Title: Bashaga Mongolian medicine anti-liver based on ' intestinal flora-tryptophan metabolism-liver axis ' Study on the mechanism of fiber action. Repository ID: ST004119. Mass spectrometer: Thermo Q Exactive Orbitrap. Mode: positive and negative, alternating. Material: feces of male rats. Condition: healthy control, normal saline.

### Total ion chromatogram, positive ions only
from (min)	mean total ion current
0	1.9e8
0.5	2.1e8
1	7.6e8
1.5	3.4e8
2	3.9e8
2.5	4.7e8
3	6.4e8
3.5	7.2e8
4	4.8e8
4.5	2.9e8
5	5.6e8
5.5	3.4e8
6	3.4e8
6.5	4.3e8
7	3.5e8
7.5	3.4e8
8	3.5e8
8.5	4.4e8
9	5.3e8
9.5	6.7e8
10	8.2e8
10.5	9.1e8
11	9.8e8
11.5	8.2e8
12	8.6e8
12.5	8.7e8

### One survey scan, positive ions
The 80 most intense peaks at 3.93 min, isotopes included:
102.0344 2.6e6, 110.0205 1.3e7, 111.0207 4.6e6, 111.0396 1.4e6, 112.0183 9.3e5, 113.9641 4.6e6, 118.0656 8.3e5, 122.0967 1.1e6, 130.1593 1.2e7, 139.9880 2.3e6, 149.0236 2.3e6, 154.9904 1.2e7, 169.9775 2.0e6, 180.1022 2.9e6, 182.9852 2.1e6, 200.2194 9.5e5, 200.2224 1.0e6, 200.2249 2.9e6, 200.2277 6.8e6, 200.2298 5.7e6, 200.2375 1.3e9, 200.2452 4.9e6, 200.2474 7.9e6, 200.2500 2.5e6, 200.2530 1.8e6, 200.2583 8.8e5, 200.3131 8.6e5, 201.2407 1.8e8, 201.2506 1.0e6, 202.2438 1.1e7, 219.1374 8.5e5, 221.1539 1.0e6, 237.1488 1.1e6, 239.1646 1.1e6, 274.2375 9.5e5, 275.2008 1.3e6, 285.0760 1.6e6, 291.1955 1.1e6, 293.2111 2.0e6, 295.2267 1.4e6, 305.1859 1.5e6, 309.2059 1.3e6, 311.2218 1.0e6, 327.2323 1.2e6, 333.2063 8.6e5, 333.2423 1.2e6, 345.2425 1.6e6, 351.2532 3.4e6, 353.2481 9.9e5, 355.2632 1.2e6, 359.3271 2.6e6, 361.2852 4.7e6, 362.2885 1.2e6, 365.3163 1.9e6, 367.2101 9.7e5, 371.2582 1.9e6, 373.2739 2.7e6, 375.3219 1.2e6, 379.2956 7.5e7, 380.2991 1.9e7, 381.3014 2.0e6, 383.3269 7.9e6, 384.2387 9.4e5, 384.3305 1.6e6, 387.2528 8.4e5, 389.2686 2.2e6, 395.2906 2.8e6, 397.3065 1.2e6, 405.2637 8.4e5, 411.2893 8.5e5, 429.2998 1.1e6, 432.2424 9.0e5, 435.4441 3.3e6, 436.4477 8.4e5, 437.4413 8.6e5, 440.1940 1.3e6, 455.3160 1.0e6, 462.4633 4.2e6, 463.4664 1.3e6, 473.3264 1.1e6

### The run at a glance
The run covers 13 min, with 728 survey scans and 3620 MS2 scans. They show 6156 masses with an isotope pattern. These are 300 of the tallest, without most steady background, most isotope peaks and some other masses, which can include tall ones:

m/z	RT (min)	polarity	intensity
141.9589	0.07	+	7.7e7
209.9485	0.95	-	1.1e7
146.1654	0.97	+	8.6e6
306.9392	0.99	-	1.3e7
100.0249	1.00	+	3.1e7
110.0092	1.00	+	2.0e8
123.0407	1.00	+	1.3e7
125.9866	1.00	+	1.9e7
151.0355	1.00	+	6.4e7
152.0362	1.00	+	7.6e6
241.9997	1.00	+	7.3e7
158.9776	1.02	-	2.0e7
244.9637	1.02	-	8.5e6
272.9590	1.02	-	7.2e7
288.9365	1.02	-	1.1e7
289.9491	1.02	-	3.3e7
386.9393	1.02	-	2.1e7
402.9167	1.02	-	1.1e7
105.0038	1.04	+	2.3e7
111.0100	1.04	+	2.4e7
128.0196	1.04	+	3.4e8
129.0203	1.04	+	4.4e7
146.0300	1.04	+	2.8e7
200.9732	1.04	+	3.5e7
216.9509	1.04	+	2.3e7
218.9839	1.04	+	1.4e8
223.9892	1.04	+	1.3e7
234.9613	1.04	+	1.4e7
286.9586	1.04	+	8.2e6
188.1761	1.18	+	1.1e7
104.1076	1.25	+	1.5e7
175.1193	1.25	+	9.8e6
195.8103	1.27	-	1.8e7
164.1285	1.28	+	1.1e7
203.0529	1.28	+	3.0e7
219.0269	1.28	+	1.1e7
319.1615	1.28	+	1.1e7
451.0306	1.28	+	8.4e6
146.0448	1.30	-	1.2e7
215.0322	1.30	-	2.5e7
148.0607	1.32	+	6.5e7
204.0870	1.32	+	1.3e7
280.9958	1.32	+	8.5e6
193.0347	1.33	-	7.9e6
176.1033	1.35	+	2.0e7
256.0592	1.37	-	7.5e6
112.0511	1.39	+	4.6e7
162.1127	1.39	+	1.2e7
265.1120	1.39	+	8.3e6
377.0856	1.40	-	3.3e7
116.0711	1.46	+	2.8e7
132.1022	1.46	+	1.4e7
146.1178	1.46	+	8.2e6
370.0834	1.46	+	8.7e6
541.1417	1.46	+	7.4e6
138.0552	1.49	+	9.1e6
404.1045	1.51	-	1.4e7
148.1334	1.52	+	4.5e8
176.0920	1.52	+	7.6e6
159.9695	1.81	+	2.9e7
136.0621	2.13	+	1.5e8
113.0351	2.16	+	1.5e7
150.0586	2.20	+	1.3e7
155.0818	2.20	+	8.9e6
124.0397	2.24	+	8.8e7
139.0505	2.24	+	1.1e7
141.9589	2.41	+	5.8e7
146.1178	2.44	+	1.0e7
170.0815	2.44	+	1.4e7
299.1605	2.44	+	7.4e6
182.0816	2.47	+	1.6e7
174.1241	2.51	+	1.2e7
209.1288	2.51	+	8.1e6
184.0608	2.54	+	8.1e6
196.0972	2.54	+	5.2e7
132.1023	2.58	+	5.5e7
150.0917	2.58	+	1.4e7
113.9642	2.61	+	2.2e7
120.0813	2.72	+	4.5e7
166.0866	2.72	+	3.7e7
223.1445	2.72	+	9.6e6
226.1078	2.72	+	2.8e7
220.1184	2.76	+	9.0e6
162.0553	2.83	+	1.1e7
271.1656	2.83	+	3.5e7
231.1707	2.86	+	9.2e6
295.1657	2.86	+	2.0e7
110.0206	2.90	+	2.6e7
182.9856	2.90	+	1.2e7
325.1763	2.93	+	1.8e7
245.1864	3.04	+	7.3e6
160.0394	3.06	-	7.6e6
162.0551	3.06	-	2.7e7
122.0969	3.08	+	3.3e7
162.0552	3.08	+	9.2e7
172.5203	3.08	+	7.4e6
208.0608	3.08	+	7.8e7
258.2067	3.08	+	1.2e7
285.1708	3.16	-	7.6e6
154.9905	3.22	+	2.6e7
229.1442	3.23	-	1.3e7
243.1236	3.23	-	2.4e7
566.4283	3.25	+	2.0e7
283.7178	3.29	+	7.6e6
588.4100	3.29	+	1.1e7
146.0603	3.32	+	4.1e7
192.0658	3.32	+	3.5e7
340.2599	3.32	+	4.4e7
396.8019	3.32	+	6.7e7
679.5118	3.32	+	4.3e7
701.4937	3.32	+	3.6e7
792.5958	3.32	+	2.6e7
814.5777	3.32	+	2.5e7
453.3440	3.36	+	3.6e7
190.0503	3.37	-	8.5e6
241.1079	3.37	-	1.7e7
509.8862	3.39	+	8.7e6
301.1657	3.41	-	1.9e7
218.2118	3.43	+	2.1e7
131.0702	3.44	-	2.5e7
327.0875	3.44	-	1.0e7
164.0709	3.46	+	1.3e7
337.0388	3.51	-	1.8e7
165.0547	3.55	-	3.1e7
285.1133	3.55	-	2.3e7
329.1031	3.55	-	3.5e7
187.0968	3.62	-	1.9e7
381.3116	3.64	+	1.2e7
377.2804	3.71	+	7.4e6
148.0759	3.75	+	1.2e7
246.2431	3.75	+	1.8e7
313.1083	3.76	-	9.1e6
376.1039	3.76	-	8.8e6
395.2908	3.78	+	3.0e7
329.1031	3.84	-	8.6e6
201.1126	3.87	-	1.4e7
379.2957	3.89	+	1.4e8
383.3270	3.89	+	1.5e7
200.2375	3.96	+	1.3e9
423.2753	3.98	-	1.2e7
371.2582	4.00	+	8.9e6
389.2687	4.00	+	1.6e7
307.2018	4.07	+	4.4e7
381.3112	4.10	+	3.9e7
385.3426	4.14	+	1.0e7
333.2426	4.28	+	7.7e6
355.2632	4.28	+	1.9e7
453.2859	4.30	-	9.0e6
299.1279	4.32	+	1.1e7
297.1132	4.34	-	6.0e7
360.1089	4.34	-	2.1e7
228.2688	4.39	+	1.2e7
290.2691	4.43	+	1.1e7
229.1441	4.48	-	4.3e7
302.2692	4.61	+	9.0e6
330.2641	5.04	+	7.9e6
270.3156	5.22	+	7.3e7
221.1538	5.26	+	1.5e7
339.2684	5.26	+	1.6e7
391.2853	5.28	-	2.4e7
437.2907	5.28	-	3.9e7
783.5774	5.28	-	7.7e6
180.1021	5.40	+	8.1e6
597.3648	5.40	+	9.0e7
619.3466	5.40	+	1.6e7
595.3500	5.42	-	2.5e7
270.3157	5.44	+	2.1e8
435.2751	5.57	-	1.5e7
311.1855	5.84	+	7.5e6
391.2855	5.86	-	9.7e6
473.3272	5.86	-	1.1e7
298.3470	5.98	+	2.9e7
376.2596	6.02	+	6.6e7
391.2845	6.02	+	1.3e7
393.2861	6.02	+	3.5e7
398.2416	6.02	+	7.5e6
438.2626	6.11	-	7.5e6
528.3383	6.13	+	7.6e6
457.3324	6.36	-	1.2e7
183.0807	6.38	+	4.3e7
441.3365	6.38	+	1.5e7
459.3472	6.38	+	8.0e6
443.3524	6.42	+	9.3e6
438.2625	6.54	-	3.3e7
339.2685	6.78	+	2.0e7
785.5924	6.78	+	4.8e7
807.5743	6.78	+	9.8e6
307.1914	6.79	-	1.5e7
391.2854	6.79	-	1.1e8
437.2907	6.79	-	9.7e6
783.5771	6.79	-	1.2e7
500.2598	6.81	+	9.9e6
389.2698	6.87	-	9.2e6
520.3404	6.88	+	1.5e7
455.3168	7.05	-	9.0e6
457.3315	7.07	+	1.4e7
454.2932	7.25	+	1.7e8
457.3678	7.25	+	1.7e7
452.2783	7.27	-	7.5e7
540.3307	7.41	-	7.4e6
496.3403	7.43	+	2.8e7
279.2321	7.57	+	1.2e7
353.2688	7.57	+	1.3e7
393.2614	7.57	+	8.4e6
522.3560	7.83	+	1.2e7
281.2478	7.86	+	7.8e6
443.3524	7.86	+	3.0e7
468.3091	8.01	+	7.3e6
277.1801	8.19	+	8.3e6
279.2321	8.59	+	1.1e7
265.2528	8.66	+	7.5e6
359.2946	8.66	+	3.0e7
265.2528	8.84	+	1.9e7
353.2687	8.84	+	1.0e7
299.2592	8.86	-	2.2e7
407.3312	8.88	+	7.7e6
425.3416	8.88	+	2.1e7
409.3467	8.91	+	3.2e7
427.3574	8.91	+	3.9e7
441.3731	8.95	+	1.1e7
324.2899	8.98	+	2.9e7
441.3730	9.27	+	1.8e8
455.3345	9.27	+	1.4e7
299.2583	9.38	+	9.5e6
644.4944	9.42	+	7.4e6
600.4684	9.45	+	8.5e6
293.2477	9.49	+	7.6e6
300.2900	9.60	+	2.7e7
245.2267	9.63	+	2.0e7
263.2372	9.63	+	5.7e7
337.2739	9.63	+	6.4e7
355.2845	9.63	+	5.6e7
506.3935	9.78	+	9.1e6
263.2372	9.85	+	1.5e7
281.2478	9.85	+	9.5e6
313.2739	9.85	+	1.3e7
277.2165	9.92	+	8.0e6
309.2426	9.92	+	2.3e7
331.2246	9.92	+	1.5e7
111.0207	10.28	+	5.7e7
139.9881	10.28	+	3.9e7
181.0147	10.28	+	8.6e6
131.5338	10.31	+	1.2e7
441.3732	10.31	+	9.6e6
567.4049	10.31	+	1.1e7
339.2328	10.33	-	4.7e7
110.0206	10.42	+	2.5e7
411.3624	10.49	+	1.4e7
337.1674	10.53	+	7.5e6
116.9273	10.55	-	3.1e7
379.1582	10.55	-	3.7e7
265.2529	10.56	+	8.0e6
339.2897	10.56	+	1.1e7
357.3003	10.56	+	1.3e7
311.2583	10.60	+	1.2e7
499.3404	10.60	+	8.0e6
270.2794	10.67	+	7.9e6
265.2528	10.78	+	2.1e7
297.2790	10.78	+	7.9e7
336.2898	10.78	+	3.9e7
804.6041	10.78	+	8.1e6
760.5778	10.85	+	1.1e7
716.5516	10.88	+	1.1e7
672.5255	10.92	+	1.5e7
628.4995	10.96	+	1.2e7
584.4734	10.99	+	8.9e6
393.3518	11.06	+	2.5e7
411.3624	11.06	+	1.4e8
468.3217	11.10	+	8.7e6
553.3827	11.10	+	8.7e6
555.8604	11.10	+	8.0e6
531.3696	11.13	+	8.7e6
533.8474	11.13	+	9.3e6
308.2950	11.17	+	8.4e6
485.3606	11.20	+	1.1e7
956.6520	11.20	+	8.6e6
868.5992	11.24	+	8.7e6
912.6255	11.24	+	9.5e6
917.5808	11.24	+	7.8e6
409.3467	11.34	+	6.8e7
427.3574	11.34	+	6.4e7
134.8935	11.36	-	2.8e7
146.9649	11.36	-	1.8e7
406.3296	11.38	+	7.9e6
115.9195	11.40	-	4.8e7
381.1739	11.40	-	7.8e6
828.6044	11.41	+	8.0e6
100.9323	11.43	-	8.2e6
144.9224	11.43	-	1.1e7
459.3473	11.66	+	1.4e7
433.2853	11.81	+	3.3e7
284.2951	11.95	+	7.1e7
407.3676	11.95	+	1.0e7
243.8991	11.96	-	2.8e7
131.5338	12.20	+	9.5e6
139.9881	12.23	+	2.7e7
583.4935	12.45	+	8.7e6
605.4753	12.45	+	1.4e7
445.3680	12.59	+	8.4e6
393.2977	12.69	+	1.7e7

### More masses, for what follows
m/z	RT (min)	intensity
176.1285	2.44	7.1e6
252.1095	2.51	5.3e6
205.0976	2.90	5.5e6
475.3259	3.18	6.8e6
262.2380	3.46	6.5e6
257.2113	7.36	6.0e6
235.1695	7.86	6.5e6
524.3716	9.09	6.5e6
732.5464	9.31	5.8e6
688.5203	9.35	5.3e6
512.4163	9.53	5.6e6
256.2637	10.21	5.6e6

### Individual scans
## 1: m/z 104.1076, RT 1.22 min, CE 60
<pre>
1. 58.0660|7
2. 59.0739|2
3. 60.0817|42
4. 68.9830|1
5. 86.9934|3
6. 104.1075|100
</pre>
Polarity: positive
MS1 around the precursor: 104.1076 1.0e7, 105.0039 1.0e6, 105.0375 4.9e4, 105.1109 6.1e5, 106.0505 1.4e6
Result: C5H14NO, seen as [M]+; assigned to Choline, C[N+](C)(C)CCO. Confidence 0.93. Likely class: Organonitrogen compounds.
Chance of each structure for C5H14NO [M]+: Choline, C[N+](C)(C)CCO, p=93%; none of these, p=7%
Fragment ions: 58.0660: C3H8N+ dimethyliminium; 60.0817: C3H10N+ protonated trimethylamine; 104.1075: C5H14NO+ (precursor)

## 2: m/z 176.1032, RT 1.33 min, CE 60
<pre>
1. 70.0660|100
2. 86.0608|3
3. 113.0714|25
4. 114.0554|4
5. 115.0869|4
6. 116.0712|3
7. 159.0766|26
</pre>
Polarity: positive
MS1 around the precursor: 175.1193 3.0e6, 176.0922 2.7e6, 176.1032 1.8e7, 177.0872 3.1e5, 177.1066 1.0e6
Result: [M+H]+ of Citrulline (C6H13N3O3); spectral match. N=C(O)NCCCC(N)C(=O)O. Belongs to Organic acids and derivatives / Carboxylic acids and derivatives.
Fragment ions: 70.0660: C4H8N+ (loss of C2H6N2O3); 86.0608: C4H8NO+ (loss of C2H6N2O2); 113.0714: C5H9N2O+ (loss of CH5NO2); 114.0554: C5H8NO2+ (loss of CH6N2O); 115.0869: C5H11N2O+ (loss of CH3NO2); 116.0712: C5H10NO2+ (*CCCC(N)C(=O)O); 159.0766: C6H11N2O3+ (loss of NH3)

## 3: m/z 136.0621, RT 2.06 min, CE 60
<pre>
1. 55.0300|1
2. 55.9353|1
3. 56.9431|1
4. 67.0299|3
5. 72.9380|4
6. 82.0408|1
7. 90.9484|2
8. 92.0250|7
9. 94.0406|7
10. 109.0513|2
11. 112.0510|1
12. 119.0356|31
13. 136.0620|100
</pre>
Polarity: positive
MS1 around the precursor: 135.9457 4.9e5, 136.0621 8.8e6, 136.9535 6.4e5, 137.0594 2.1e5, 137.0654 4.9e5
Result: Adenine, C5H5N5, [M+H]+, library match (level 2). SMILES Nc1ncnc2[nH]cnc12. Compound class: Organoheterocyclic compounds > Imidazopyrimidines.
Fragment ions: 55.0300: C2H3N2+ (loss of C3H3N3); 67.0299: C3H3N2+ (loss of C2H3N3); 82.0408: C3H4N3+ (loss of C2H2N2); 92.0250: C4H2N3+ (loss of CH4N2); 94.0406: C4H4N3+ (loss of CH2N2); 109.0513: C4H5N4+ (loss of HCN); 119.0356: C5H3N4+ (loss of NH3); 136.0620: C5H6N5+ (precursor)

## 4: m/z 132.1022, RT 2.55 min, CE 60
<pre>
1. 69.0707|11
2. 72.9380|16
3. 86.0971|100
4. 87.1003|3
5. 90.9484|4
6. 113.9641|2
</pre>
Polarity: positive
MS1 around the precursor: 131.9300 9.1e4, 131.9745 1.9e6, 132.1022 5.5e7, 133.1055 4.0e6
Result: [M+H]+ of C6H13NO2; a weak lead is Isoleucine, CCC(C)C(N)C(=O)O or something close to it. Confidence 0.61. Likely class: Carboxylic acids and derivatives.
Fragment ions: 69.0707: C5H9+ (loss of CH5NO2); 86.0971: C5H12N+ (loss of CH2O2)

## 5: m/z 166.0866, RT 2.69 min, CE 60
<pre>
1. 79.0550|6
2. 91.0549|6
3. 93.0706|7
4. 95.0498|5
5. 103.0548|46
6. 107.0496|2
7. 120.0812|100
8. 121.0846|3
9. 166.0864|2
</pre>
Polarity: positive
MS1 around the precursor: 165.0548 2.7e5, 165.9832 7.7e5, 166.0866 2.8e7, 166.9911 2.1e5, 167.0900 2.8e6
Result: [M+H]+, C9H11NO2, NC(Cc1ccccc1)C(=O)O, Phenylalanine [level 2].
Fragment ions: 79.0550: C6H7+ (*c1ccccc1); 91.0549: C7H7+ benzyl/tropylium; 93.0706: C7H9+ (*Cc1ccccc1); 95.0498: C6H7O+ (loss of C3H5NO); 103.0548: C8H7+ (loss of CH5NO2); 107.0496: C7H7O+ (loss of C2H5NO); 120.0812: C8H10N+ phenylalanine immonium; 166.0864: C9H12NO2+ (precursor)

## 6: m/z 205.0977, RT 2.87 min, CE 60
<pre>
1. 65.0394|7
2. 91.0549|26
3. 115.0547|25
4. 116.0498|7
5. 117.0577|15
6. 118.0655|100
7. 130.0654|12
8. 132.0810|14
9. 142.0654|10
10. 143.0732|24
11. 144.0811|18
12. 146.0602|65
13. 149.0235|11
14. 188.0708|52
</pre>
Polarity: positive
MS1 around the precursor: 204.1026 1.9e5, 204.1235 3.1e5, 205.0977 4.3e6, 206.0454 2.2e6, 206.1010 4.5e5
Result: Putatively Tryptophan (C11H12N2O2, [M+H]+): NC(Cc1c[nH]c2ccccc12)C(=O)O. Belongs to Indoles and derivatives.
Fragment ions: 91.0549: C7H7+ (loss of C4H6N2O2); 115.0547: C9H7+ (loss of C2H6N2O2); 117.0577: C8H7N+•; 118.0655: C8H8N+ (*c1c[nH]c2ccccc12); 130.0654: C9H8N+ indolylmethyl (quinolinium); 132.0810: C9H10N+ (*Cc1c[nH]c2ccccc12); 142.0654: C10H8N+ (loss of CH5NO2); 143.0732: C10H9N+•; 144.0811: C10H10N+ (loss of CH3NO2); 146.0602: C9H8NO+ (loss of C2H5NO); 188.0708: C11H10NO2+ (loss of NH3)

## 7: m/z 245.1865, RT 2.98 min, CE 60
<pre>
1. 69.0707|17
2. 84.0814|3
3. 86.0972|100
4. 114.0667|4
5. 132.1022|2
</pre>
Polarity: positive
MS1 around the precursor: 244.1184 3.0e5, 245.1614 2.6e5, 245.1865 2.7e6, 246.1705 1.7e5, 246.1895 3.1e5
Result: [M+H]+ of C12H24N2O3; a weak lead is H-Leu-Ile-OH, CCC(C)C(NC(=O)C(N)CC(C)C)C(=O)O or something close to it. Confidence 0.57.
Fragment ions: 69.0707: C5H9+ (loss of C7H16N2O3); 86.0972: C5H12N+ (loss of C7H13NO3)

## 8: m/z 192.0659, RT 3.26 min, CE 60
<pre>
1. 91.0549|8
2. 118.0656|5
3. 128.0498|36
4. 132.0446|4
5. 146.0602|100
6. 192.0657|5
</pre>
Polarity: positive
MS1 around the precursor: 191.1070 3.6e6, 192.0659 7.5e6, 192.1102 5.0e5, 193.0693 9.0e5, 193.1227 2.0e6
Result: Neutral formula C10H9NO3 ([M+H]+); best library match (2-oxo-2,3-dihydro-1H-indol-3-yl)acetic acid, SMILES O=C(O)CC1C(=O)Nc2ccccc21. Alternative with the same formula: 2-oxo-1,2,3,4-tetrahydroquinoline-4-carboxylic acid (O=C1CC(C(=O)O)c2ccccc2N1). Compound class: Organoheterocyclic compounds / Indoles and derivatives.
Fragment ions: 91.0549: C7H7+ (loss of C3H3NO3); 118.0656: C8H8N+ (loss of C2H2O3); 128.0498: C9H6N+ (loss of CH2O2 + H2O); 132.0446: C8H6NO+ (loss of C2H4O2); 146.0602: C9H8NO+ (loss of CH2O2); 192.0657: C10H10NO3+ (precursor)

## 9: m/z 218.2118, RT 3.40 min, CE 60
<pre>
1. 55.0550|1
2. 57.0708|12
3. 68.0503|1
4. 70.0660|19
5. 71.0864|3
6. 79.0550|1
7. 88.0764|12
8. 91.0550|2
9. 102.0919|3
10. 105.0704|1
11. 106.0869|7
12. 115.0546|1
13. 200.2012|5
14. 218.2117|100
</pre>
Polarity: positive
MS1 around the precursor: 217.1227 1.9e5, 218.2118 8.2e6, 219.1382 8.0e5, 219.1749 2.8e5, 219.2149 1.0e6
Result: Tentatively 2-[2-hydroxyethyl(octyl)amino]ethanol, CCCCCCCCN(CCO)CCO (C12H27NO2, [M+H]+). Confidence 0.59. Likely class: Organonitrogen compounds.
Chance of each structure: 2-[2-hydroxyethyl(octyl)amino]ethanol, CCCCCCCCN(CCO)CCO as [M+H]+, p=59%; Dodecanoic acid, CCCCCCCCCCCC(=O)O as [M+NH4]+, p=7%; none of these, p=34%
Fragment ions: 57.0708: C4H9+ (loss of C8H19NO2); 70.0660: C4H8N+; 71.0864: C5H11+ (loss of C7H17NO2); 88.0764: C4H10NO+ (loss of C8H18O); 102.0919: C5H12NO+ (loss of C7H16O); 106.0869: C4H12NO2+ (loss of C8H16); 200.2012: C12H26NO+ (loss of H2O); 218.2117: C12H28NO2+ (precursor)

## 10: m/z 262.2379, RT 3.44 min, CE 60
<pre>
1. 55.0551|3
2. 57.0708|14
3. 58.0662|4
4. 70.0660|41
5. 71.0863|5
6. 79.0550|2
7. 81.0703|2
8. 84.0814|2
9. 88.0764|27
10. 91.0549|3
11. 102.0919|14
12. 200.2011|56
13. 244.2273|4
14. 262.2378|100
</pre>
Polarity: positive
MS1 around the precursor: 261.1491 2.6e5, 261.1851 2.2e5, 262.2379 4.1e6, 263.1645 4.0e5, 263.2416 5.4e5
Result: Tentatively 2-[2-(2-hydroxyethoxy)ethyl-octylamino]ethanol, CCCCCCCCN(CCO)CCOCCO (C14H31NO3, [M+H]+). Confidence 0.69. Likely class: Organonitrogen compounds.
Chance of each structure for C14H31NO3 [M+H]+: 2-[2-(2-hydroxyethoxy)ethyl-octylamino]ethanol, CCCCCCCCN(CCO)CCOCCO, p=69%; none of these, p=31%
Fragment ions: 55.0551: C4H7+; 57.0708: C4H9+; 58.0662: C3H8N+; 70.0660: C4H8N+; 71.0863: C5H11+ (loss of C9H21NO3); 79.0550: C6H7+; 84.0814: C5H10N+; 88.0764: C4H10NO+ (loss of C10H22O2); 91.0549: C7H7+; 102.0919: C5H12NO+ (loss of C9H20O2); 200.2011: C12H26NO+ (loss of C2H6O2); 262.2378: C14H32NO3+ (precursor)

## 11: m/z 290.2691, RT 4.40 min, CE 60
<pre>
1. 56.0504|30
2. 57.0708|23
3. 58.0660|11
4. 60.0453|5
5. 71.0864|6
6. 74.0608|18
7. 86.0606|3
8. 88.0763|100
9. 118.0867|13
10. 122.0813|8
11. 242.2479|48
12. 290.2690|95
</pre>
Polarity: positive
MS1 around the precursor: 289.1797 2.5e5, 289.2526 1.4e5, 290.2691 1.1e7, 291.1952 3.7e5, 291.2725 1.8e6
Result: [M+H]+ of C16H35NO3; a weak lead is N,N-bis(2-hydroxyethyl)dodecan-1-amine oxide, CCCCCCCCCCCC[N+]([O-])(CCO)CCO or something close to it. Confidence 0.52. Likely class: Organonitrogen compounds.
Fragment ions: 56.0504: C3H6N+; 57.0708: C4H9+; 58.0660: C3H8N+; 60.0453: C2H6NO+; 71.0864: C5H11+; 74.0608: C3H8NO+; 88.0763: C4H10NO+; 118.0867: C5H12NO2+ (loss of C11H24O); 122.0813: C4H12NO3+ (loss of C12H24); 290.2690: C16H36NO3+ (precursor)

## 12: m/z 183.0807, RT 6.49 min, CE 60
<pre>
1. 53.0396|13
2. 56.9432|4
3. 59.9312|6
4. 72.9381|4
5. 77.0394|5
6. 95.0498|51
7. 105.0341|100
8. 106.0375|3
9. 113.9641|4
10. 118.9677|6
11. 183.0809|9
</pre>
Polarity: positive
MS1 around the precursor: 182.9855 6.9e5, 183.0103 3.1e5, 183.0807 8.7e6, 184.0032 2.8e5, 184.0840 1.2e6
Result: Likely Benzophenone, O=C(c1ccccc1)c1ccccc1 (C13H10O, [M+H]+). Confidence 0.89. Likely class: Benzene and substituted derivatives.
Chance of each structure for C13H10O [M+H]+: Benzophenone, O=C(c1ccccc1)c1ccccc1, p=89%; none of these, p=11%
Fragment ions: 53.0396: C4H5+ (loss of C9H6O); 77.0394: C6H5+ phenyl; 95.0498: C6H7O+ (loss of C7H4); 105.0341: C7H5O+ benzoyl; 183.0809: C13H11O+ (precursor)

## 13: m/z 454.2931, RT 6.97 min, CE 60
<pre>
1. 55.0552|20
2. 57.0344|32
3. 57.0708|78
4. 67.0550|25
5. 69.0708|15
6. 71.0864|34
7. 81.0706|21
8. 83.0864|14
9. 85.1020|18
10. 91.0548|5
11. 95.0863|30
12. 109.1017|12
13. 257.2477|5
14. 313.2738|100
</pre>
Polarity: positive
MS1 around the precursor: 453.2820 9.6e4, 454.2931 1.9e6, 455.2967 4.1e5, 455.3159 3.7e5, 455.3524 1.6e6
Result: lysophosphatidylethanolamine; LPE 16:0; C21H44NO7P; [M+H]+.
Fragment ions: 55.0552: C4H7+; 57.0344: C3H5O+; 57.0708: C4H9+; 67.0550: C5H7+; 69.0708: C5H9+; 71.0864: C5H11+; 81.0706: C6H9+; 83.0864: C6H11+; 85.1020: C6H13+; 91.0548: C7H7+; 95.0863: C7H11+; 109.1017: C8H13+

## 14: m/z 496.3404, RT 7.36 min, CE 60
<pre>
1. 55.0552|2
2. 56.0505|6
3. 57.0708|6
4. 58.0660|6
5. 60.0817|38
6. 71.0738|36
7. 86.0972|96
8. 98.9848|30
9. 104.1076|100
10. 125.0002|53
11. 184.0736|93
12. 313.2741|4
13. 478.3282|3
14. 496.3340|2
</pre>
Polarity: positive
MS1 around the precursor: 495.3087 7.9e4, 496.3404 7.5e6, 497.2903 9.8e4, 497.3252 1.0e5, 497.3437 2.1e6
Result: Level 3: LPC 16:0 | C24H50NO7P | [M+H]+.
Fragment ions: 56.0505: C3H6N+; 57.0708: C4H9+; 58.0660: C3H8N+; 60.0817: C3H10N+; 86.0972: C5H12N+; 98.9848: H4O4P+; 104.1076: C5H14NO+; 125.0002: C2H6O4P+; 184.0736: C5H15NO4P+

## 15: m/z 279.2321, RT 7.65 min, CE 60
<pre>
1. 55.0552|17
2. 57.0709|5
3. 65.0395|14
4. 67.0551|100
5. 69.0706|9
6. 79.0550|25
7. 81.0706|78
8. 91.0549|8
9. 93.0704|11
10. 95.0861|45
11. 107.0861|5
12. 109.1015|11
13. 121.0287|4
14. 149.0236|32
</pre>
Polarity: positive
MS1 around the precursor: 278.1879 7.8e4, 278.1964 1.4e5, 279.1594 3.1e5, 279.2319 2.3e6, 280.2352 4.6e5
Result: Tentatively the lipid FA 18:2;O (C18H32O3, [M+H-H2O]+). Confidence 0.54.
Fragment ions: 55.0552: C4H7+; 57.0709: C4H9+; 65.0395: C5H5+; 67.0551: C5H7+; 69.0706: C5H9+; 79.0550: C6H7+; 81.0706: C6H9+ (loss of C12H22O2); 91.0549: C7H7+ (loss of C11H24O2); 93.0704: C7H9+ (loss of C11H22O2); 95.0861: C7H11+ (loss of C11H20O2); 107.0861: C8H11+ (loss of C10H20O2); 109.1015: C8H13+ (loss of C10H18O2)

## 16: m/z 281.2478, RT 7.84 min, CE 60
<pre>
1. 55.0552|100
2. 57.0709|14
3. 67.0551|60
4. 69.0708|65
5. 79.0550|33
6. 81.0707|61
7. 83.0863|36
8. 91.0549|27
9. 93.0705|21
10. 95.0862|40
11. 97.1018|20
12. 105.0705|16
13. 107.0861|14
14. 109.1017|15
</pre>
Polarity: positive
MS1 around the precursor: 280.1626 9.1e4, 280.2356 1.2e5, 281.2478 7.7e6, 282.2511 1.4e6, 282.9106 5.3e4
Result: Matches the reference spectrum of FA 18:2: C18H32O2, ion [M+H]+. Alternative with the same formula: Chaulmoogric Acid. Class: fatty acid.
Fragment ions: 55.0552: C4H7+; 57.0709: C4H9+; 67.0551: C5H7+; 69.0708: C5H9+; 79.0550: C6H7+; 81.0707: C6H9+; 83.0863: C6H11+ (loss of C12H22O2); 91.0549: C7H7+; 93.0705: C7H9+ (loss of C11H24O2); 95.0862: C7H11+ (loss of C11H22O2); 97.1018: C7H13+ (loss of C11H20O2); 105.0705: C8H9+; 107.0861: C8H11+ (loss of C10H22O2); 109.1017: C8H13+ (loss of C10H20O2)

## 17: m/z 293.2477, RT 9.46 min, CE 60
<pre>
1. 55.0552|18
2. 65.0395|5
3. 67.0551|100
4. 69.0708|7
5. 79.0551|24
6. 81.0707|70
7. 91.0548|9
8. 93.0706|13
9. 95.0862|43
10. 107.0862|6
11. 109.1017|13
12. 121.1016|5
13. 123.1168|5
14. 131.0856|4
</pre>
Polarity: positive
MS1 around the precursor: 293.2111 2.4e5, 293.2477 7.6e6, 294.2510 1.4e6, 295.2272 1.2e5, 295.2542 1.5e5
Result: Tentatively the lipid FA 18:3 methyl ester (C19H32O2, [M+H]+). Confidence 0.83.
Fragment ions: 55.0552: C4H7+; 65.0395: C5H5+; 67.0551: C5H7+; 69.0708: C5H9+; 79.0551: C6H7+; 81.0707: C6H9+; 91.0548: C7H7+; 93.0706: C7H9+; 95.0862: C7H11+ (loss of C12H22O2); 107.0862: C8H11+ (loss of C11H22O2); 109.1017: C8H13+ (loss of C11H20O2); 121.1016: C9H13+ (loss of C10H20O2); 123.1168: C9H15+ (loss of C10H18O2); 131.0856: C10H11+

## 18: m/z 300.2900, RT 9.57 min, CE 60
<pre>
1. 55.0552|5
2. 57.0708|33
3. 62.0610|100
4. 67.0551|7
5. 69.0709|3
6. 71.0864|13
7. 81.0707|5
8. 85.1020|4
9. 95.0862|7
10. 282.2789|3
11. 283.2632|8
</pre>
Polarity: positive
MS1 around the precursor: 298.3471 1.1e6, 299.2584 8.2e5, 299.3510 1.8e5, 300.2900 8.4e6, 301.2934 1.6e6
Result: Likely Palmitoylethanolamide, CCCCCCCCCCCCCCCC(=O)NCCO or a close isomer (C18H37NO2, [M+H]+). Confidence 0.88. Likely class: Organonitrogen compounds.
Fragment ions: 55.0552: C4H7+; 57.0708: C4H9+; 62.0610: C2H8NO+; 67.0551: C5H7+; 71.0864: C5H11+; 81.0707: C6H9+; 85.1020: C6H13+; 95.0862: C7H11+

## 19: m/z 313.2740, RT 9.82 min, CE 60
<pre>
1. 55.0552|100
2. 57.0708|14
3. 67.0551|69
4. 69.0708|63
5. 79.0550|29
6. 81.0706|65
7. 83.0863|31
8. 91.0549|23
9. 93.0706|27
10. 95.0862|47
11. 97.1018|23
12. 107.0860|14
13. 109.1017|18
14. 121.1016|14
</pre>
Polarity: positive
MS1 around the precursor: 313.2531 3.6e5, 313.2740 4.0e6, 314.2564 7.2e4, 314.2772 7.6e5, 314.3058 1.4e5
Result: Tentatively the lipid FA 18:1;O methyl ester (C19H36O3, [M+H]+). Confidence 0.85.
Fragment ions: 55.0552: C4H7+; 57.0708: C4H9+; 67.0551: C5H7+; 69.0708: C5H9+; 79.0550: C6H7+; 81.0706: C6H9+; 83.0863: C6H11+; 91.0549: C7H7+; 93.0706: C7H9+; 95.0862: C7H11+; 97.1018: C7H13+; 107.0860: C8H11+; 109.1017: C8H13+; 121.1016: C9H13+

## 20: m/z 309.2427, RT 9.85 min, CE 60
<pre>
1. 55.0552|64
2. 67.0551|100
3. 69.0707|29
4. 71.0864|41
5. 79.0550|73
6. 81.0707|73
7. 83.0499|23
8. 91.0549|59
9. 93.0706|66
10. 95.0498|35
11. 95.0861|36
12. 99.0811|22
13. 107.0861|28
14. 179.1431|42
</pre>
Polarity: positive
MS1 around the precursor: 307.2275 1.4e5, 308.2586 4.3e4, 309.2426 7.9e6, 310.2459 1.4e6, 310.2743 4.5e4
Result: Tentatively the lipid FA 18:3;O methyl ester (C19H32O3, [M+H]+). Confidence 0.62.
Fragment ions: 55.0552: C4H7+; 67.0551: C5H7+; 69.0707: C5H9+; 71.0864: C5H11+; 79.0550: C6H7+; 81.0707: C6H9+; 83.0499: C5H7O+; 91.0549: C7H7+; 93.0706: C7H9+; 95.0498: C6H7O+; 95.0861: C7H11+; 99.0811: C6H11O+; 107.0861: C8H11+; 179.1431: C12H19O+ (loss of C7H14O2)

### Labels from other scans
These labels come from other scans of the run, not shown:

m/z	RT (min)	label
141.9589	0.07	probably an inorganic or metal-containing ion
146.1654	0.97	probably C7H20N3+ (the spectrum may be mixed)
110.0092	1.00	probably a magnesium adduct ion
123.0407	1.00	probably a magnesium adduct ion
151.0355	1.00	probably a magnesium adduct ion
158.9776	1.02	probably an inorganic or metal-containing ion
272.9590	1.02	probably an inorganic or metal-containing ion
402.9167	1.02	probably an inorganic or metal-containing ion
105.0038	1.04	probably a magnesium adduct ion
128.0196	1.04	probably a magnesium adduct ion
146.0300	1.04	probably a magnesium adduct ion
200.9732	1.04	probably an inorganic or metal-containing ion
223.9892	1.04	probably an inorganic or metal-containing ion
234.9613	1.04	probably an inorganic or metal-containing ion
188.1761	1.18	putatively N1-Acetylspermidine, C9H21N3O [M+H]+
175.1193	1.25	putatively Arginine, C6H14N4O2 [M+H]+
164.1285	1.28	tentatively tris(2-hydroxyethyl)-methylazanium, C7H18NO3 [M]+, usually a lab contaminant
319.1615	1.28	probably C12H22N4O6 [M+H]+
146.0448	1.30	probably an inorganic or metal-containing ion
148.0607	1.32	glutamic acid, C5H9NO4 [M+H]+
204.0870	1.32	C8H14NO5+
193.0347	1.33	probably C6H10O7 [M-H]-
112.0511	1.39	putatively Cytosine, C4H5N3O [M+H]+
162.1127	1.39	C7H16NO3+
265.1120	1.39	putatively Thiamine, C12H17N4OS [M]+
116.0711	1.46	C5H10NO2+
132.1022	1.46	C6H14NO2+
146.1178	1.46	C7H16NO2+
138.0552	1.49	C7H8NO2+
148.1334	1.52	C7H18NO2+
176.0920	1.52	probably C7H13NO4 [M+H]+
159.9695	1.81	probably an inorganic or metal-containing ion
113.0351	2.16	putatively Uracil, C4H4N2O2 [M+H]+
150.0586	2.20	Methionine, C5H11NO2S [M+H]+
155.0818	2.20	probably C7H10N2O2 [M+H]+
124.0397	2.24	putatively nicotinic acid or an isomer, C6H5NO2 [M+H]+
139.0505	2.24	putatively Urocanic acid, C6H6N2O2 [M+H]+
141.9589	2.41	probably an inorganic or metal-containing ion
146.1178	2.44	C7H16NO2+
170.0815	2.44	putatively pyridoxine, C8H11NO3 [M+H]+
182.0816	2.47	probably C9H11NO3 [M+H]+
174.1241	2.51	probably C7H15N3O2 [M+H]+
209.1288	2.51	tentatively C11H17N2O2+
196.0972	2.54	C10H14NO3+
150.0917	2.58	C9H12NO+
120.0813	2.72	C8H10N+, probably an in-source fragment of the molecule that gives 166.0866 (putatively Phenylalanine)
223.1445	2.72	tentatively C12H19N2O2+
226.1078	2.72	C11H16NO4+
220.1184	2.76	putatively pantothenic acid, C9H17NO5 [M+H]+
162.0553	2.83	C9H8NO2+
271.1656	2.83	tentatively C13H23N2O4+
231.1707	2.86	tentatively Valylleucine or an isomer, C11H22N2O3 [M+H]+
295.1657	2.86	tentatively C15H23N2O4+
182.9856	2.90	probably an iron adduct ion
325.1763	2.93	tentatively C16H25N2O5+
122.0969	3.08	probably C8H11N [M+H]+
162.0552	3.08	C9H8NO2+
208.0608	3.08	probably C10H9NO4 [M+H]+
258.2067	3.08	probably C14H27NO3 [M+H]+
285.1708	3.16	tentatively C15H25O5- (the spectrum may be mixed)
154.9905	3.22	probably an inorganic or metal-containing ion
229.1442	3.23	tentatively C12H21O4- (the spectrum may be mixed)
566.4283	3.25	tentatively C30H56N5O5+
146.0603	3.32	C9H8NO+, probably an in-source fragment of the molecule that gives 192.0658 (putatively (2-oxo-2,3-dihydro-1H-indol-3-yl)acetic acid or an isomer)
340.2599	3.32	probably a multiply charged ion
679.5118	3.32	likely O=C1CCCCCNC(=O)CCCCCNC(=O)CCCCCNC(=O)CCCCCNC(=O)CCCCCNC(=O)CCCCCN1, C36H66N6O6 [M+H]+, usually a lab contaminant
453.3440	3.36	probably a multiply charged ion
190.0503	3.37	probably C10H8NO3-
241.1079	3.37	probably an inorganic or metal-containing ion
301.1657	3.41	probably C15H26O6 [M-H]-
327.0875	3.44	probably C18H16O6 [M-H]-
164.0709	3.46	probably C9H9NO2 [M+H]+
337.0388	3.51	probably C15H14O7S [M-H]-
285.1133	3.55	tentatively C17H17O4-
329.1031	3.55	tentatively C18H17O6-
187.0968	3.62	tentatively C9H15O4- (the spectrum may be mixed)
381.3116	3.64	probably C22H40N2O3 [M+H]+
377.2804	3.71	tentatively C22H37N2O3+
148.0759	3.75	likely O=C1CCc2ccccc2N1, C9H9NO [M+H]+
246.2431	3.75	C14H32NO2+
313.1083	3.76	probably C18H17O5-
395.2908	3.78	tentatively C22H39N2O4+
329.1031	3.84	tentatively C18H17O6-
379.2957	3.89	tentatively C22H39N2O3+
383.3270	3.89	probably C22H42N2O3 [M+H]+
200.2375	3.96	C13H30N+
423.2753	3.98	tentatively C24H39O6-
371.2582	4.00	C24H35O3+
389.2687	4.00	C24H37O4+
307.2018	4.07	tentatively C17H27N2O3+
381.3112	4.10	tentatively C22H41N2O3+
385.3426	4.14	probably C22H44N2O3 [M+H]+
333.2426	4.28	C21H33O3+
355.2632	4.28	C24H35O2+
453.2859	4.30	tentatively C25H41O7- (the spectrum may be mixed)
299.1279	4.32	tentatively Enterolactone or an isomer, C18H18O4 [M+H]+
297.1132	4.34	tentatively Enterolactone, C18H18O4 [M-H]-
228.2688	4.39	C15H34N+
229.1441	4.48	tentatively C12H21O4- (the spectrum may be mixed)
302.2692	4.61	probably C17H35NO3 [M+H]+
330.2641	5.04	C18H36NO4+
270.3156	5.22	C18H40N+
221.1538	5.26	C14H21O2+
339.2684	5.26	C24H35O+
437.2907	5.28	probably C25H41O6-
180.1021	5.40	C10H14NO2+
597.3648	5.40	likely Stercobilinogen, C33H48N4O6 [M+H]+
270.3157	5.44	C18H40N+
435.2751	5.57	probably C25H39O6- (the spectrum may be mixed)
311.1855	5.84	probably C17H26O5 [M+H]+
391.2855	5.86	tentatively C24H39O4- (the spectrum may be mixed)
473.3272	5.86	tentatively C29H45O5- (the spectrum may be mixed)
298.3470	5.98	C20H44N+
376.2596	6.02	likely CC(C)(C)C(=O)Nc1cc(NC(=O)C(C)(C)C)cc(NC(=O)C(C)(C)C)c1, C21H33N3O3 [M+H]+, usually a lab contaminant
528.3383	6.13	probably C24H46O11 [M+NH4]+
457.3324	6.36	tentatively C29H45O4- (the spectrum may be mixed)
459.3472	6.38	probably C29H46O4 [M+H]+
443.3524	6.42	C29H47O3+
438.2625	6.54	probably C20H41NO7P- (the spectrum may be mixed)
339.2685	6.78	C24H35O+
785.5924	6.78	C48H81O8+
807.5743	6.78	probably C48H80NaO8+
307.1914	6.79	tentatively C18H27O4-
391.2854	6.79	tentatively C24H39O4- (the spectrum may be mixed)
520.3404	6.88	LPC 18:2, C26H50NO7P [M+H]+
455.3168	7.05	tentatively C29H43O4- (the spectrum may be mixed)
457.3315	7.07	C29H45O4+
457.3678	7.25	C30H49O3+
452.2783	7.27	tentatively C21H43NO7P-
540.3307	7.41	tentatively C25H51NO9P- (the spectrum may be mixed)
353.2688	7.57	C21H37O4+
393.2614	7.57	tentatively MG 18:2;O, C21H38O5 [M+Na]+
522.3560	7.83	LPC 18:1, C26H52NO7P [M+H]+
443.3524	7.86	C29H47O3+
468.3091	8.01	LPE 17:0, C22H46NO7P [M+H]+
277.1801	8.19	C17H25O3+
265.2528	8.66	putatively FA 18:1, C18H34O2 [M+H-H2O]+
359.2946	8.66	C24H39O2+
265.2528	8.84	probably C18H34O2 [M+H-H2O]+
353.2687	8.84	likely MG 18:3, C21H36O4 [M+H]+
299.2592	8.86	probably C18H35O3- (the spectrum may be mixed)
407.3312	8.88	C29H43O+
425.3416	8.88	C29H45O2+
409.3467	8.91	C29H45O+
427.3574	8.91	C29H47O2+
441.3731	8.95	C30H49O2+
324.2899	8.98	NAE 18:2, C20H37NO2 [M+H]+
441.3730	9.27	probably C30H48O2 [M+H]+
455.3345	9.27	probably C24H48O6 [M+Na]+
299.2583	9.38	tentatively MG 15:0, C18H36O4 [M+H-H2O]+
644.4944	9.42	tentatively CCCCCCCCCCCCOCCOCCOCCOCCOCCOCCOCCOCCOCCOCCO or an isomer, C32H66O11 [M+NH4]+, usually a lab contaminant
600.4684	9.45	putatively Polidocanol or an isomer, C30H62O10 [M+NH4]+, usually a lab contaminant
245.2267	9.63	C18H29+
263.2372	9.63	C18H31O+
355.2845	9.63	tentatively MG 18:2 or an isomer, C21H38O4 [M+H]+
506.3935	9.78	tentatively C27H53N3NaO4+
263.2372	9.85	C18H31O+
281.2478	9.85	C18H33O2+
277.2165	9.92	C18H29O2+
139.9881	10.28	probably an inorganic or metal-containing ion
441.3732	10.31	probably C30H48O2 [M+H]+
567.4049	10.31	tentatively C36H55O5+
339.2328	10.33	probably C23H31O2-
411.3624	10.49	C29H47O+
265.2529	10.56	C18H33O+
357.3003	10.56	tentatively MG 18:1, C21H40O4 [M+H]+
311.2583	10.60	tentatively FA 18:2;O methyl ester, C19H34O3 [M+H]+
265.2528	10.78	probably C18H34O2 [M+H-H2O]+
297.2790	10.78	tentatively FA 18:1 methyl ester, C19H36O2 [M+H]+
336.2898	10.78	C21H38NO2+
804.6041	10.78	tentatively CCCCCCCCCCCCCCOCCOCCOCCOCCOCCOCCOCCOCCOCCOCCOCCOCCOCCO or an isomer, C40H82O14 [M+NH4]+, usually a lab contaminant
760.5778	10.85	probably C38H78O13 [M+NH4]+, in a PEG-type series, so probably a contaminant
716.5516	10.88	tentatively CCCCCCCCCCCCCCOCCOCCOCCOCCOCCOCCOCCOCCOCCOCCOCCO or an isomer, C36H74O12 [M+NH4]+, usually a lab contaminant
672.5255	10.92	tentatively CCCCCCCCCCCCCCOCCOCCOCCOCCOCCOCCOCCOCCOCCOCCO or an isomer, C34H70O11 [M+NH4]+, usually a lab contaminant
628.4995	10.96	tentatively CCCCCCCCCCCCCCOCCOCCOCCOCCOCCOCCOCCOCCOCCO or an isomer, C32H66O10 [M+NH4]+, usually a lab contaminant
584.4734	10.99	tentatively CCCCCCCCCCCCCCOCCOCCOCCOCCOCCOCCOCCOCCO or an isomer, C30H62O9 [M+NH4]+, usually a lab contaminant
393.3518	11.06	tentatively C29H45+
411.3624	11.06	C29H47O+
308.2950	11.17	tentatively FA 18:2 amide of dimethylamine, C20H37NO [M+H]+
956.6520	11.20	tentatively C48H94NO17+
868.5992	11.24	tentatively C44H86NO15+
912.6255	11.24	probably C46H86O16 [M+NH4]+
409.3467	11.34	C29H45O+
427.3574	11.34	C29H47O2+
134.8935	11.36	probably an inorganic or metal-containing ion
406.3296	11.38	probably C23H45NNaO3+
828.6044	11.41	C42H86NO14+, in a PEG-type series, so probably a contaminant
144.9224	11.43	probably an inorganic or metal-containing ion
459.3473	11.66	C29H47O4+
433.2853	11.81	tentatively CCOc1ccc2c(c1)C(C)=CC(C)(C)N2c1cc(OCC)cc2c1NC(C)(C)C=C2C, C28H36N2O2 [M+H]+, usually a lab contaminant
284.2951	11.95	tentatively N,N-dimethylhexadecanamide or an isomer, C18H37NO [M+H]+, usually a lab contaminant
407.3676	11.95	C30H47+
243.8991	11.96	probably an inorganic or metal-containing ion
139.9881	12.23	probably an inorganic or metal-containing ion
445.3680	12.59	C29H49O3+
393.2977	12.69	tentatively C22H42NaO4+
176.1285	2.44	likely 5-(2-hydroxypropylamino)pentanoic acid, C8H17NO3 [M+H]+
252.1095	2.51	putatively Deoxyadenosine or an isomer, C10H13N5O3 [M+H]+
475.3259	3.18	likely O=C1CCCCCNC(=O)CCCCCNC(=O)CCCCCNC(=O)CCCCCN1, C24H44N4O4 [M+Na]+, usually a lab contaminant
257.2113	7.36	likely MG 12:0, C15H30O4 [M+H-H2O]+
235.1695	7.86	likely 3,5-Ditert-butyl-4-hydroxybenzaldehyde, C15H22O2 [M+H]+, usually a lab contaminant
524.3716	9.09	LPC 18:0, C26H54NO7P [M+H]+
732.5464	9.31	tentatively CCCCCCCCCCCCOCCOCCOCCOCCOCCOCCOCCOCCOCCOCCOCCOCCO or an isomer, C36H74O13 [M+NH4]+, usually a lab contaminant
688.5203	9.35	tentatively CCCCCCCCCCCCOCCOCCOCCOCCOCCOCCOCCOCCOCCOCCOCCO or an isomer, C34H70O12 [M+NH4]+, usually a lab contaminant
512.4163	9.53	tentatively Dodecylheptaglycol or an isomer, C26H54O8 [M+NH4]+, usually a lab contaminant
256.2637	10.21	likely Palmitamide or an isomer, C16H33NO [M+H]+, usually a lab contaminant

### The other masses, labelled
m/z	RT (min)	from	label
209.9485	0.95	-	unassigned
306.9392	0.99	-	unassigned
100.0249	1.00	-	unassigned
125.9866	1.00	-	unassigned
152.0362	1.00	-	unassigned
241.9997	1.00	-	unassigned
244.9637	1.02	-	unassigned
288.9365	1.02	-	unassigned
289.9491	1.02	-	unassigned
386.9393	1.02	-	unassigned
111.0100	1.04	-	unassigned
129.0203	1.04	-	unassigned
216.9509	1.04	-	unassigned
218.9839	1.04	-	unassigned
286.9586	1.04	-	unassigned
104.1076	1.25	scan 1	Choline, C5H14NO [M]+
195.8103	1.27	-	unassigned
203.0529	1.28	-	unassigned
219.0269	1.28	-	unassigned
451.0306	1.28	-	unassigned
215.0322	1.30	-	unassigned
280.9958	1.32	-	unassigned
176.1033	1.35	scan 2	putatively Citrulline, C6H13N3O3 [M+H]+
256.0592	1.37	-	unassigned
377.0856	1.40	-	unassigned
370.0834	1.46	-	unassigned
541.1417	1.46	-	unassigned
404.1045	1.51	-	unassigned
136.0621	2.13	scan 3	putatively Adenine, C5H5N5 [M+H]+
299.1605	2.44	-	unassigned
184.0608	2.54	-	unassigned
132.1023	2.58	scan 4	tentatively Isoleucine or an isomer, C6H13NO2 [M+H]+
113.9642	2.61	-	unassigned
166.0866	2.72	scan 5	putatively Phenylalanine, C9H11NO2 [M+H]+
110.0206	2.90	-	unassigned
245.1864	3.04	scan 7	tentatively H-Leu-Ile-OH or an isomer, C12H24N2O3 [M+H]+
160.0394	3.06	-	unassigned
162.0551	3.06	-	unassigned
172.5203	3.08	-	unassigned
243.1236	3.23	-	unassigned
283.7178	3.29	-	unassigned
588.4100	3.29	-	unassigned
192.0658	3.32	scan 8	putatively (2-oxo-2,3-dihydro-1H-indol-3-yl)acetic acid or an isomer, C10H9NO3 [M+H]+
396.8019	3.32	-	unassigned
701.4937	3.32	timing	probably [M+Na]+ of the molecule that gives 679.5118 (C36H66N6O6), usually a lab contaminant
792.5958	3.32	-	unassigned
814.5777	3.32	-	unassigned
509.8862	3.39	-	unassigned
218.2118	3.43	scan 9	tentatively 2-[2-hydroxyethyl(octyl)amino]ethanol, C12H27NO2 [M+H]+, usually a lab contaminant
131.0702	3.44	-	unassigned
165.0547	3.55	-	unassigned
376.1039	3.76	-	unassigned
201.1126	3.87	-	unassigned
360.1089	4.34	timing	probably [M+NO3]- of the molecule that gives 297.1132 (tentatively Enterolactone)
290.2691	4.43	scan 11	tentatively N,N-bis(2-hydroxyethyl)dodecan-1-amine oxide or an isomer, C16H35NO3 [M+H]+, usually a lab contaminant
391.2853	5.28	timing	probably [M-H]- of the molecule that gives 437.2907 (C24H40O4)
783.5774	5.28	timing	probably [2M-H]- of the molecule that gives 437.2907 (C24H40O4)
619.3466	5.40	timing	probably [M+Na]+ of the molecule that gives 597.3648 (likely Stercobilinogen)
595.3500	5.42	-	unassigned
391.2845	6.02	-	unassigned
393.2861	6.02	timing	probably [M+NH4]+ of the molecule that gives 376.2596 (C21H33N3O3), usually a lab contaminant
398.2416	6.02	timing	probably [M+Na]+ of the molecule that gives 376.2596 (C21H33N3O3), usually a lab contaminant
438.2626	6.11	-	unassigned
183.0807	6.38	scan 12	likely Benzophenone, C13H10O [M+H]+, usually a lab contaminant
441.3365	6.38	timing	probably [M+H-H2O]+ of the molecule that gives 459.3472 (C29H46O4)
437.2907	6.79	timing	probably [M+HCOO]- of the molecule that gives 391.2854 (tentatively C24H40O4)
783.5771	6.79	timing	probably [2M-H]- of the molecule that gives 391.2854 (tentatively C24H40O4)
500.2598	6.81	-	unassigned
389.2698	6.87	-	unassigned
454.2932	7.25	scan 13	LPE 16:0, C21H44NO7P [M+H]+
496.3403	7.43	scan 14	LPC 16:0, C24H50NO7P [M+H]+
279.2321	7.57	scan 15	tentatively FA 18:2;O, C18H32O3 [M+H-H2O]+
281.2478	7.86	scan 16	putatively FA 18:2 or an isomer, C18H32O2 [M+H]+
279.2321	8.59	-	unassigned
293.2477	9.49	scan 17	tentatively FA 18:3 methyl ester, C19H32O2 [M+H]+
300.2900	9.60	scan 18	likely Palmitoylethanolamide or an isomer, C18H37NO2 [M+H]+
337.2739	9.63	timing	probably [M+H-H2O]+ of the molecule that gives 355.2845 (tentatively MG 18:2 or an isomer)
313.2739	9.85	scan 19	tentatively FA 18:1;O methyl ester, C19H36O3 [M+H]+
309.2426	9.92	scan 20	tentatively FA 18:3;O methyl ester, C19H32O3 [M+H]+
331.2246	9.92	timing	probably [M+Na]+ of the molecule that gives 309.2426 (tentatively FA 18:3;O methyl ester)
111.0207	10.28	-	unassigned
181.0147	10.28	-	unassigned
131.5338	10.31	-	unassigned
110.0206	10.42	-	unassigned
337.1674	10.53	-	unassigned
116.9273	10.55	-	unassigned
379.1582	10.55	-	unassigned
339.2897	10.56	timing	probably [M+H-H2O]+ of the molecule that gives 357.3003 (tentatively MG 18:1)
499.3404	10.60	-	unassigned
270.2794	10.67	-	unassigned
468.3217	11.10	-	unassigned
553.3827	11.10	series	probably a PEG-type polymer or detergent, in a series with steps of C2H4O
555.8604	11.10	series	probably a PEG-type polymer or detergent, in a series with steps of C2H4O
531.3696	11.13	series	probably a PEG-type polymer or detergent, in a series with steps of C2H4O
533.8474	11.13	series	probably a PEG-type polymer or detergent, in a series with steps of C2H4O
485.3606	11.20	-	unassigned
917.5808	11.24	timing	probably [M+Na]+ of the molecule that gives 912.6255 (C46H86O16)
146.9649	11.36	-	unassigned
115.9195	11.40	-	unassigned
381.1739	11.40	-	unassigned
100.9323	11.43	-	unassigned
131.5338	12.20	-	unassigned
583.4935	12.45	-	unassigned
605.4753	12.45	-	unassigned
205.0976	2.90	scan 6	putatively Tryptophan, C11H12N2O2 [M+H]+
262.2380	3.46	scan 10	tentatively 2-[2-(2-hydroxyethoxy)ethyl-octylamino]ethanol, C14H31NO3 [M+H]+, usually a lab contaminant

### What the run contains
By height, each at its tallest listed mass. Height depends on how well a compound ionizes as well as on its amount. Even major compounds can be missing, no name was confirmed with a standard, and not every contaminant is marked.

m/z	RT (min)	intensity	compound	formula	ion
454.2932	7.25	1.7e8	LPE 16:0	C21H44NO7P	[M+H]+
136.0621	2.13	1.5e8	putatively Adenine	C5H5N5	[M+H]+
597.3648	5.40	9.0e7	likely Stercobilinogen	C33H48N4O6	[M+H]+
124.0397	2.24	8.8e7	putatively nicotinic acid or an isomer	C6H5NO2	[M+H]+
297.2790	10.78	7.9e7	tentatively FA 18:1 methyl ester	C19H36O2	[M+H]+
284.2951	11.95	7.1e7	tentatively N,N-dimethylhexadecanamide or an isomer, usually a lab contaminant	C18H37NO	[M+H]+
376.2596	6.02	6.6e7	likely CC(C)(C)C(=O)Nc1cc(NC(=O)C(C)(C)C)cc(NC(=O)C(C)(C)C)c1, usually a lab contaminant	C21H33N3O3	[M+H]+
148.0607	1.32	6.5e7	glutamic acid	C5H9NO4	[M+H]+
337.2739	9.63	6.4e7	tentatively MG 18:2 or an isomer	C21H38O4	probably [M+H-H2O]+
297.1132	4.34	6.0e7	tentatively Enterolactone	C18H18O4	[M-H]-
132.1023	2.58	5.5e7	tentatively Isoleucine or an isomer	C6H13NO2	[M+H]+
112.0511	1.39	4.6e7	putatively Cytosine	C4H5N3O	[M+H]+
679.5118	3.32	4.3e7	likely O=C1CCCCCNC(=O)CCCCCNC(=O)CCCCCNC(=O)CCCCCNC(=O)CCCCCNC(=O)CCCCCN1, usually a lab contaminant	C36H66N6O6	[M+H]+
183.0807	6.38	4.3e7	likely Benzophenone, usually a lab contaminant	C13H10O	[M+H]+
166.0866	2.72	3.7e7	putatively Phenylalanine	C9H11NO2	[M+H]+
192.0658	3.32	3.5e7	putatively (2-oxo-2,3-dihydro-1H-indol-3-yl)acetic acid or an isomer	C10H9NO3	[M+H]+
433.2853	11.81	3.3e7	tentatively CCOc1ccc2c(c1)C(C)=CC(C)(C)N2c1cc(OCC)cc2c1NC(C)(C)C=C2C, usually a lab contaminant	C28H36N2O2	[M+H]+
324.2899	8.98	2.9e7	NAE 18:2	C20H37NO2	[M+H]+
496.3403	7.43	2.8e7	LPC 16:0	C24H50NO7P	[M+H]+
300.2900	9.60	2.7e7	likely Palmitoylethanolamide or an isomer	C18H37NO2	[M+H]+
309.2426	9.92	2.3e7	tentatively FA 18:3;O methyl ester	C19H32O3	[M+H]+
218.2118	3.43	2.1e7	tentatively 2-[2-hydroxyethyl(octyl)amino]ethanol, usually a lab contaminant	C12H27NO2	[M+H]+
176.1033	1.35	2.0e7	putatively Citrulline	C6H13N3O3	[M+H]+
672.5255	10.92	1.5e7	tentatively CCCCCCCCCCCCCCOCCOCCOCCOCCOCCOCCOCCOCCOCCOCCO or an isomer, usually a lab contaminant	C34H70O11	[M+NH4]+
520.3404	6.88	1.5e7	LPC 18:2	C26H50NO7P	[M+H]+
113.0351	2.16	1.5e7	putatively Uracil	C4H4N2O2	[M+H]+
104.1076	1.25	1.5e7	Choline	C5H14NO	[M]+
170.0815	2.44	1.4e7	putatively pyridoxine	C8H11NO3	[M+H]+
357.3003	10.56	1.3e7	tentatively MG 18:1	C21H40O4	[M+H]+
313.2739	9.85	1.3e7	tentatively FA 18:1;O methyl ester	C19H36O3	[M+H]+
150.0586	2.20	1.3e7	Methionine	C5H11NO2S	[M+H]+
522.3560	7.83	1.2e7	LPC 18:1	C26H52NO7P	[M+H]+
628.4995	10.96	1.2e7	tentatively CCCCCCCCCCCCCCOCCOCCOCCOCCOCCOCCOCCOCCOCCO or an isomer, usually a lab contaminant	C32H66O10	[M+NH4]+
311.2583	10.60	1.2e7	tentatively FA 18:2;O methyl ester	C19H34O3	[M+H]+
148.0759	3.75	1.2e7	likely O=C1CCc2ccccc2N1	C9H9NO	[M+H]+
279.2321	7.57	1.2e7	tentatively FA 18:2;O	C18H32O3	[M+H-H2O]+
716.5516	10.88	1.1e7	tentatively CCCCCCCCCCCCCCOCCOCCOCCOCCOCCOCCOCCOCCOCCOCCOCCO or an isomer, usually a lab contaminant	C36H74O12	[M+NH4]+
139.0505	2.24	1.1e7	putatively Urocanic acid	C6H6N2O2	[M+H]+
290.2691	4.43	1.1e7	tentatively N,N-bis(2-hydroxyethyl)dodecan-1-amine oxide or an isomer, usually a lab contaminant	C16H35NO3	[M+H]+
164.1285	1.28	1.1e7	tentatively tris(2-hydroxyethyl)-methylazanium, usually a lab contaminant	C7H18NO3	[M]+
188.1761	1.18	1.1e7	putatively N1-Acetylspermidine	C9H21N3O	[M+H]+
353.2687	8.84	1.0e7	likely MG 18:3	C21H36O4	[M+H]+
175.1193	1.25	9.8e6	putatively Arginine	C6H14N4O2	[M+H]+
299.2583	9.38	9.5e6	tentatively MG 15:0	C18H36O4	[M+H-H2O]+
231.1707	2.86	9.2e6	tentatively Valylleucine or an isomer	C11H22N2O3	[M+H]+
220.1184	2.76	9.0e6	putatively pantothenic acid	C9H17NO5	[M+H]+
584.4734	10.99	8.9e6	tentatively CCCCCCCCCCCCCCOCCOCCOCCOCCOCCOCCOCCOCCO or an isomer, usually a lab contaminant	C30H62O9	[M+NH4]+
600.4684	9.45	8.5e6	putatively Polidocanol or an isomer, usually a lab contaminant	C30H62O10	[M+NH4]+
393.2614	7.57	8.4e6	tentatively MG 18:2;O	C21H38O5	[M+Na]+
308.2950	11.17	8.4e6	tentatively FA 18:2 amide of dimethylamine	C20H37NO	[M+H]+
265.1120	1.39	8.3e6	putatively Thiamine	C12H17N4OS	[M]+
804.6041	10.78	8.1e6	tentatively CCCCCCCCCCCCCCOCCOCCOCCOCCOCCOCCOCCOCCOCCOCCOCCOCCOCCO or an isomer, usually a lab contaminant	C40H82O14	[M+NH4]+
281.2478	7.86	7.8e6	putatively FA 18:2 or an isomer	C18H32O2	[M+H]+
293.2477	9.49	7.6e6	tentatively FA 18:3 methyl ester	C19H32O2	[M+H]+
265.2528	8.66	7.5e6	putatively FA 18:1	C18H34O2	[M+H-H2O]+
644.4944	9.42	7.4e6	tentatively CCCCCCCCCCCCOCCOCCOCCOCCOCCOCCOCCOCCOCCOCCO or an isomer, usually a lab contaminant	C32H66O11	[M+NH4]+
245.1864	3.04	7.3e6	tentatively H-Leu-Ile-OH or an isomer	C12H24N2O3	[M+H]+
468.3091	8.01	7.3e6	LPE 17:0	C22H46NO7P	[M+H]+
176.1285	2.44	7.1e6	likely 5-(2-hydroxypropylamino)pentanoic acid	C8H17NO3	[M+H]+
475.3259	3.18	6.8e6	likely O=C1CCCCCNC(=O)CCCCCNC(=O)CCCCCNC(=O)CCCCCN1, usually a lab contaminant	C24H44N4O4	[M+Na]+
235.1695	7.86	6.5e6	likely 3,5-Ditert-butyl-4-hydroxybenzaldehyde, usually a lab contaminant	C15H22O2	[M+H]+
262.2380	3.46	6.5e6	tentatively 2-[2-(2-hydroxyethoxy)ethyl-octylamino]ethanol, usually a lab contaminant	C14H31NO3	[M+H]+
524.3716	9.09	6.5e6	LPC 18:0	C26H54NO7P	[M+H]+
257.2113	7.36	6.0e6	likely MG 12:0	C15H30O4	[M+H-H2O]+
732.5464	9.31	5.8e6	tentatively CCCCCCCCCCCCOCCOCCOCCOCCOCCOCCOCCOCCOCCOCCOCCOCCO or an isomer, usually a lab contaminant	C36H74O13	[M+NH4]+
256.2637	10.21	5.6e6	likely Palmitamide or an isomer, usually a lab contaminant	C16H33NO	[M+H]+
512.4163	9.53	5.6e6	tentatively Dodecylheptaglycol or an isomer, usually a lab contaminant	C26H54O8	[M+NH4]+
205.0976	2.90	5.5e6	putatively Tryptophan	C11H12N2O2	[M+H]+
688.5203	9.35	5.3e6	tentatively CCCCCCCCCCCCOCCOCCOCCOCCOCCOCCOCCOCCOCCOCCOCCO or an isomer, usually a lab contaminant	C34H70O12	[M+NH4]+
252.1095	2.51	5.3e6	putatively Deoxyadenosine or an isomer	C10H13N5O3	[M+H]+